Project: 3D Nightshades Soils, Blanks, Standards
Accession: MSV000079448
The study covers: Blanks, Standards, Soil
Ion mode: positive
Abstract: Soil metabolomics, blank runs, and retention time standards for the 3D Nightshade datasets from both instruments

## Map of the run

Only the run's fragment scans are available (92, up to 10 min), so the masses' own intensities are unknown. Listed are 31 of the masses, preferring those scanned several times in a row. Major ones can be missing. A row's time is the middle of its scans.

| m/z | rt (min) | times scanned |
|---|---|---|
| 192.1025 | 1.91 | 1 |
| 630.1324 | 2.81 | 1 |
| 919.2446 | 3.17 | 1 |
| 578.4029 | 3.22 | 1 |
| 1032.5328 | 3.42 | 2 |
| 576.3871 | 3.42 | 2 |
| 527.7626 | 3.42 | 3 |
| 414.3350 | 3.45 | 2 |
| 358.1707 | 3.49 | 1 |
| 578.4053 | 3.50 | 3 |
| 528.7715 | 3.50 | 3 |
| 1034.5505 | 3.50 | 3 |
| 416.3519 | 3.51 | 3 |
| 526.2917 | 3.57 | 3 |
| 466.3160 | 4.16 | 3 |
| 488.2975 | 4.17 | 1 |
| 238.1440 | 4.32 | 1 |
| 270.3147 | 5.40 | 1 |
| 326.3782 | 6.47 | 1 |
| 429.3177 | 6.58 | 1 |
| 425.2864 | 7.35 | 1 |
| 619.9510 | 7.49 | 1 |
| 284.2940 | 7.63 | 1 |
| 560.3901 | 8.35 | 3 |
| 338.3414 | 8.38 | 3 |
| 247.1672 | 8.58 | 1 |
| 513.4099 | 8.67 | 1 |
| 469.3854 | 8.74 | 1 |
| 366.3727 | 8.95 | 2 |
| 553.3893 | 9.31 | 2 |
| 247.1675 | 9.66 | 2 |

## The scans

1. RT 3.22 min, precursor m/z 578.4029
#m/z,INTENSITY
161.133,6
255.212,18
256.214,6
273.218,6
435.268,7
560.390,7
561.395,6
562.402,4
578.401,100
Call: Likely CC1CCC2(NC1)OC1CC3C4CCC5CC(OC6OC(CO)C(O)C(O)C6O)CCC5(C)C4CCC3(C)C1C2C or a close isomer (C33H55NO7, [M+H]+). (p = 0.70). Class: Steroids and steroid derivatives.
Peak formulas, by exact mass: 161.133 C12H17+ | 255.212 C19H27+ | 273.218 C19H29O+ | 435.268 C25H39O6+ (loss of C8H17NO) | 560.390 C33H54NO6+ (loss of H2O) | 578.401 precursor

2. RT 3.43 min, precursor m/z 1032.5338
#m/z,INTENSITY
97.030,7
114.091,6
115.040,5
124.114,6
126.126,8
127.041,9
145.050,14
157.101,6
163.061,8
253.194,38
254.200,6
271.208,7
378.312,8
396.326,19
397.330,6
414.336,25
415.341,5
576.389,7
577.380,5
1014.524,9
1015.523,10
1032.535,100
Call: Likely Dehydrotomatine, CC1CCC2(NC1)OC1CC3C4CC=C5CC(OC6OC(CO)C(OC7OC(CO)C(O)C(OC8OCC(O)C(O)C8O)C7OC7OC(CO)C(O)C(O)C7O)C(O)C6O)CCC5(C)C4CCC3(C)C1C2C or a close isomer (C50H81NO21, [M+H]+). (p = 0.75). Class: Steroids and steroid derivatives.
Peak formulas, by exact mass: 114.091 C6H12NO+ | 115.040 C5H7O3+ | 124.114 C8H14N+ | 126.126 C8H16N+ | 145.050 C6H9O4+ | 157.101 C12H13+ | 163.061 C6H11O5+ | 253.194 C19H25+ | 271.208 C19H27O+ | 396.326 C27H42NO+ | 414.336 C27H44NO2+ | 576.389 C33H54NO7+ | 1014.524 C50H80NO20+ (loss of H2O) | 1032.535 precursor
Chance of each structure for C50H81NO21 [M+H]+: Dehydrotomatine, CC1CCC2(NC1)OC1CC3C4CC=C5CC(OC6OC(CO)C(OC7OC(CO)C(O)C(OC8OCC(O)C(O)C8O)C7OC7OC(CO)C(O)C(O)C7O)C(O)C6O)CCC5(C)C4CCC3(C)C1C2C: 0.44 | other: 0.56

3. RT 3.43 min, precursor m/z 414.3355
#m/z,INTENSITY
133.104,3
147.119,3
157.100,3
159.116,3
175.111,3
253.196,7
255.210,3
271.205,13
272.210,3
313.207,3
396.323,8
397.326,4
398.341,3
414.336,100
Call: Level 3: C27H43NO2 | [M+H]+ | Solasodine or isomer | CC1CCC2(NC1)OC1CC3C4CC=C5CC(O)CCC5(C)C4CCC3(C)C1C2C. Class: Lipids and lipid-like molecules / Steroids and steroid derivatives.
Peak formulas, by exact mass: 157.100 C12H13+ | 159.116 C12H15+ | 175.111 C12H15O+ | 253.196 C19H25+ (loss of C8H19NO2) | 271.205 C19H27O+ (loss of C8H17NO) | 396.323 C27H42NO+ (loss of H2O) | 414.336 precursor

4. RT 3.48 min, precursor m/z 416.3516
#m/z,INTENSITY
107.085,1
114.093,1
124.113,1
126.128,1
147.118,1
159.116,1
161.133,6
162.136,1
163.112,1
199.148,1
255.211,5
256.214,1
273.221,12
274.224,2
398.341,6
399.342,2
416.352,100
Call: Tentative: Tomatidine (C27H45NO2, [M+H]+), CC1CCC2(NC1)OC1CC3C4CCC5CC(O)CCC5(C)C4CCC3(C)C1C2C, or a close isomer. Belongs to Lipids and lipid-like molecules / Steroids and steroid derivatives.
Peak formulas, by exact mass: 107.085 C8H11+ | 114.093 C6H12NO+ | 124.113 C8H14N+ | 126.128 C8H16N+ | 147.118 C11H15+ | 159.116 C12H15+ | 161.133 C12H17+ | 255.211 C19H27+ (loss of C8H19NO2) | 273.221 C19H29O+ (loss of C8H17NO) | 398.341 C27H44NO+ (loss of H2O) | 416.352 precursor

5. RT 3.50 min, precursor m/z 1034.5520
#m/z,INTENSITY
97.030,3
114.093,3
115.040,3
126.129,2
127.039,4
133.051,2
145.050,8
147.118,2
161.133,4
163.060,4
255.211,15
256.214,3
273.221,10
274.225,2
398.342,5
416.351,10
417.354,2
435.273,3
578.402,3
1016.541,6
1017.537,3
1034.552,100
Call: Level 3: C50H83NO21 | [M+H]+ | Tomatine or isomer | CC1CCC2(NC1)OC1CC3C4CCC5CC(OC6OC(CO)C(OC7OC(CO)C(O)C(OC8OCC(O)C(O)C8O)C7OC7OC(CO)C(O)C(O)C7O)C(O)C6O)CCC5(C)C4CCC3(C)C1C2C. Belongs to Lipids and lipid-like molecules / Steroids and steroid derivatives.
Peak formulas, by exact mass: 97.030 C5H5O2+ | 114.093 C6H12NO+ | 115.040 C5H7O3+ | 126.129 C8H16N+ | 127.039 C6H7O3+ | 133.051 C5H9O4+ | 145.050 C6H9O4+ | 147.118 C11H15+ | 161.133 C12H17+ | 163.060 C6H11O5+ | 255.211 C19H27+ | 273.221 C19H29O+ | 398.342 C27H44NO+ | 416.351 C27H46NO2+ | 578.402 C33H56NO7+ | 1016.541 C50H82NO20+ (loss of H2O) | 1034.552 precursor

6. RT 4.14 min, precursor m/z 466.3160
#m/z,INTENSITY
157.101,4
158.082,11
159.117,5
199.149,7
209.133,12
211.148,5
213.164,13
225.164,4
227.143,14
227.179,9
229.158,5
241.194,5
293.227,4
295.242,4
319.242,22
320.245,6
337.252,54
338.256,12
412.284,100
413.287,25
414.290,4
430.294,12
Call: Level 2: glycocholic acid | C26H43NO6 | [M+H]+ | CC(CCC(=O)NCC(=O)O)C1CCC2C3C(O)CC4CC(O)CCC4(C)C3CC(O)C12C. Compound class: Steroids and steroid derivatives.
Peak formulas, by exact mass: 157.101 C12H13+ | 158.082 C7H12NO3+ from *C(C)CCC(=O)NCC(=O)O | 159.117 C12H15+ | 199.149 C15H19+ | 209.133 C16H17+ | 211.148 C16H19+ | 213.164 C16H21+ | 225.164 C17H21+ | 227.143 C16H19O+ | 227.179 C17H23+ | 229.158 C16H21O+ | 241.194 C18H25+ | 319.242 C24H31+ | 337.252 C24H33O+ | 412.284 C26H38NO3+ (loss of 3 H2O) | 430.294 C26H40NO4+ (loss of 2 H2O)

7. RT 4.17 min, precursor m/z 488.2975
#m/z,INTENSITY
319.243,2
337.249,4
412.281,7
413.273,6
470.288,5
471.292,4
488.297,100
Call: Comes out with scan 6, and the two masses fit one molecule, C26H43NO6, as [M+H]+ there and [M+Na]+ here. Tentatively glycocholic acid, CC(CCC(=O)NCC(=O)O)C1CCC2C3C(O)CC4CC(O)CCC4(C)C3CC(O)C12C (C26H43NO6, [M+Na]+). (p = 0.58). Class: Steroids and steroid derivatives.
Peak formulas, by exact mass: 470.288 C26H41NNaO5+ (loss of H2O) | 488.297 precursor
Chance of each structure for C26H43NO6 [M+Na]+: glycocholic acid, CC(CCC(=O)NCC(=O)O)C1CCC2C3C(O)CC4CC(O)CCC4(C)C3CC(O)C12C: 0.58 | CC(CCC(=O)NCC(=O)O)C1CCC2C3CC(O)C4CC(O)CCC4(C)C3CC(O)C12C: 0.04 | other: 0.38

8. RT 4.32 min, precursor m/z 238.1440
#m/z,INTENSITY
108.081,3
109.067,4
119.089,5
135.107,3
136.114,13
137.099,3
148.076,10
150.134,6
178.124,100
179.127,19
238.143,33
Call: C13H20NO3+; most likely C13H19NO3 as [M+H]+. No structure assigned. (p = 0.85).
Peak formulas, by exact mass: 136.114 C9H14N+ (loss of C4H6O3) | 148.076 C9H10NO+ (loss of C4H10O2) | 178.124 C11H16NO+ (loss of C2H4O2) | 238.143 precursor

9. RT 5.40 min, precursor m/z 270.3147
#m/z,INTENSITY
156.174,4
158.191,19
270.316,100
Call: Tentatively Dimethyldioctylammonium, CCCCCCCC[N+](C)(C)CCCCCCCC (C18H40N, [M]+). (p = 0.61). Class: Organonitrogen compounds.
Peak formulas, by exact mass: 156.174 C10H22N+ (loss of C8H18) | 158.191 C10H24N+ (loss of C8H16) | 270.316 precursor
Chance of each structure for C18H40N [M]+: Dimethyldioctylammonium, CCCCCCCC[N+](C)(C)CCCCCCCC: 0.61 | other: 0.39

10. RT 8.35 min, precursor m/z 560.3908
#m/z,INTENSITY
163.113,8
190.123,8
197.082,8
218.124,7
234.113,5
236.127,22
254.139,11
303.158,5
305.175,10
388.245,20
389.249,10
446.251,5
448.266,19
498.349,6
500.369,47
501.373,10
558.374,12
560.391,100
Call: C31H55NNaO6+; most likely C31H55NO6 as [M+Na]+. No structure assigned. (p = 0.82).
Peak formulas, by exact mass: 163.113 C11H15O+ | 190.123 C12H16NO+ | 197.082 C10H13O4+ | 234.113 C13H16NO3+ | 388.245 C21H35NNaO4+ (loss of C10H20O2) | 446.251 C23H37NNaO6+ (loss of C8H18) | 448.266 C23H39NNaO6+ (loss of C8H16) | 498.349 C29H49NNaO4+ (loss of C2H6O2) | 500.369 C29H51NNaO4+ (loss of C2H4O2) | 560.391 precursor

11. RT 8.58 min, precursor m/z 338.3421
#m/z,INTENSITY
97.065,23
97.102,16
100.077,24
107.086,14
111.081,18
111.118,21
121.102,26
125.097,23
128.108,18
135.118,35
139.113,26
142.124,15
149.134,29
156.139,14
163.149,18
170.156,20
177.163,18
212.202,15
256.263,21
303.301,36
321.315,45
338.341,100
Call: Level 3: C22H43NO | [M+H]+ | FA 22:1 amide or isomer. Class: fatty acid amide.
Peak formulas, by exact mass: 97.102 C7H13+ | 100.077 C5H10NO+ | 107.086 C8H11+ | 111.118 C8H15+ | 121.102 C9H13+ | 125.097 C8H13O+ | 128.108 C7H14NO+ | 135.118 C10H15+ | 139.113 C9H15O+ (loss of C13H29N) | 142.124 C8H16NO+ (loss of C14H28) | 149.134 C11H17+ | 156.139 C9H18NO+ (loss of C13H26) | 163.149 C12H19+ | 177.163 C13H21+ | 212.202 C13H26NO+ (loss of C9H18) | 303.301 C22H39+ (loss of H2O + NH3) | 321.315 C22H41O+ (loss of NH3) | 338.341 precursor

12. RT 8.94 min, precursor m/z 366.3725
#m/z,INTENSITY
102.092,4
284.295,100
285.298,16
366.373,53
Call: Likely N-cyclohexyloctadecanamide, CCCCCCCCCCCCCCCCCC(=O)NC1CCCCC1 or a close isomer (C24H47NO, [M+H]+). (p = 0.78). Class: Fatty Acyls.
Peak formulas, by exact mass: 284.295 C18H38NO+ (loss of C6H10) | 366.373 precursor

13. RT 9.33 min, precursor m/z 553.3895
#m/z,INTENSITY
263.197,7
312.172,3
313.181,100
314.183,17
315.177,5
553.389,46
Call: C30H58NaO5S+; most likely C30H58O5S as [M+Na]+. No structure assigned. (p = 0.71).
Chance of each structure for C30H58O5S [M+Na]+: Didodecyl 3,3'-sulphinylbispropionate, CCCCCCCCCCCCOC(=O)CC[S+]([O-])CCC(=O)OCCCCCCCCCCCC: 0.37 | other: 0.63

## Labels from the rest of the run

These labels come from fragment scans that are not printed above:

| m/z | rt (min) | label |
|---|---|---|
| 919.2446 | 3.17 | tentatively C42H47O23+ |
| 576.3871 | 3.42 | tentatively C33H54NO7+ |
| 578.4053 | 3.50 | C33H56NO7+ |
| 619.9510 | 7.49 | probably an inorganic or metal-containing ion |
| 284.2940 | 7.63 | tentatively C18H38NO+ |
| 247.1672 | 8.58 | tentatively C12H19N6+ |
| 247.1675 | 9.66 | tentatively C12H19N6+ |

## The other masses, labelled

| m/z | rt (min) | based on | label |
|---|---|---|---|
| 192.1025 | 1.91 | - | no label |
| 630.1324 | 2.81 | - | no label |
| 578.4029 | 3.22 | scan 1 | likely CC1CCC2(NC1)OC1CC3C4CCC5CC(OC6OC(CO)C(O)C(O)C6O)CCC5(C)C4CCC3(C)C1C2C or an isomer, C33H55NO7 [M+H]+ |
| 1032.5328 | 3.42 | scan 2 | likely Dehydrotomatine or an isomer, C50H81NO21 [M+H]+ |
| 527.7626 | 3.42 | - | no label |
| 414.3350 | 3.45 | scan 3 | tentatively Solasodine or an isomer, C27H43NO2 [M+H]+ |
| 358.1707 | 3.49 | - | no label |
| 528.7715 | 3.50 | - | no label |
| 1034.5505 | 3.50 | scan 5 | tentatively Tomatine or an isomer, C50H83NO21 [M+H]+ |
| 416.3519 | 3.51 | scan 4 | tentatively Tomatidine or an isomer, C27H45NO2 [M+H]+ |
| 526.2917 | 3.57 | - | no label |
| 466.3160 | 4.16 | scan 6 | putatively glycocholic acid, C26H43NO6 [M+H]+ |
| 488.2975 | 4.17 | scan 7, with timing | probably [M+Na]+ of the molecule that gives 466.3160 (putatively glycocholic acid) |
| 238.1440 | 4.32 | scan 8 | probably C13H19NO3 [M+H]+ |
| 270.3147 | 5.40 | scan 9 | tentatively Dimethyldioctylammonium, C18H40N [M]+, usually a lab contaminant |
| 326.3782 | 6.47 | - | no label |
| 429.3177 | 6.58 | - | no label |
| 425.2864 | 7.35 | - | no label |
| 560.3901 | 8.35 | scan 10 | probably C31H55NO6 [M+Na]+ |
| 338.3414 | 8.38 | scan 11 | tentatively FA 22:1 amide or an isomer, C22H43NO [M+H]+, usually a lab contaminant |
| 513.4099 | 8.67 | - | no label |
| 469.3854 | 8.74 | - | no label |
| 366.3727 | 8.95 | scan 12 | likely N-cyclohexyloctadecanamide or an isomer, C24H47NO [M+H]+, usually a lab contaminant |
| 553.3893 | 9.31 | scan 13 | probably C30H58O5S [M+Na]+ |

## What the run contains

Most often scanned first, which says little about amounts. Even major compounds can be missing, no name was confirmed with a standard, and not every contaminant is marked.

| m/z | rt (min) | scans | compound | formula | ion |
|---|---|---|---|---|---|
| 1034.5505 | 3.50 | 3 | tentatively Tomatine or an isomer | C50H83NO21 | [M+H]+ |
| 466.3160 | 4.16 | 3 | putatively glycocholic acid | C26H43NO6 | [M+H]+ |
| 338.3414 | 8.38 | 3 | tentatively FA 22:1 amide or an isomer, usually a lab contaminant | C22H43NO | [M+H]+ |
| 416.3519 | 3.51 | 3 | tentatively Tomatidine or an isomer | C27H45NO2 | [M+H]+ |
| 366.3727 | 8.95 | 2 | likely N-cyclohexyloctadecanamide or an isomer, usually a lab contaminant | C24H47NO | [M+H]+ |
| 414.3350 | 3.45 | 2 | tentatively Solasodine or an isomer | C27H43NO2 | [M+H]+ |
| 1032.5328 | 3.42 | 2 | likely Dehydrotomatine or an isomer | C50H81NO21 | [M+H]+ |
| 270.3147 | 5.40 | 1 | tentatively Dimethyldioctylammonium, usually a lab contaminant | C18H40N | [M]+ |
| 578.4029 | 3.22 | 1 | likely CC1CCC2(NC1)OC1CC3C4CCC5CC(OC6OC(CO)C(O)C(O)C6O)CCC5(C)C4CCC3(C)C1C2C or an isomer | C33H55NO7 | [M+H]+ |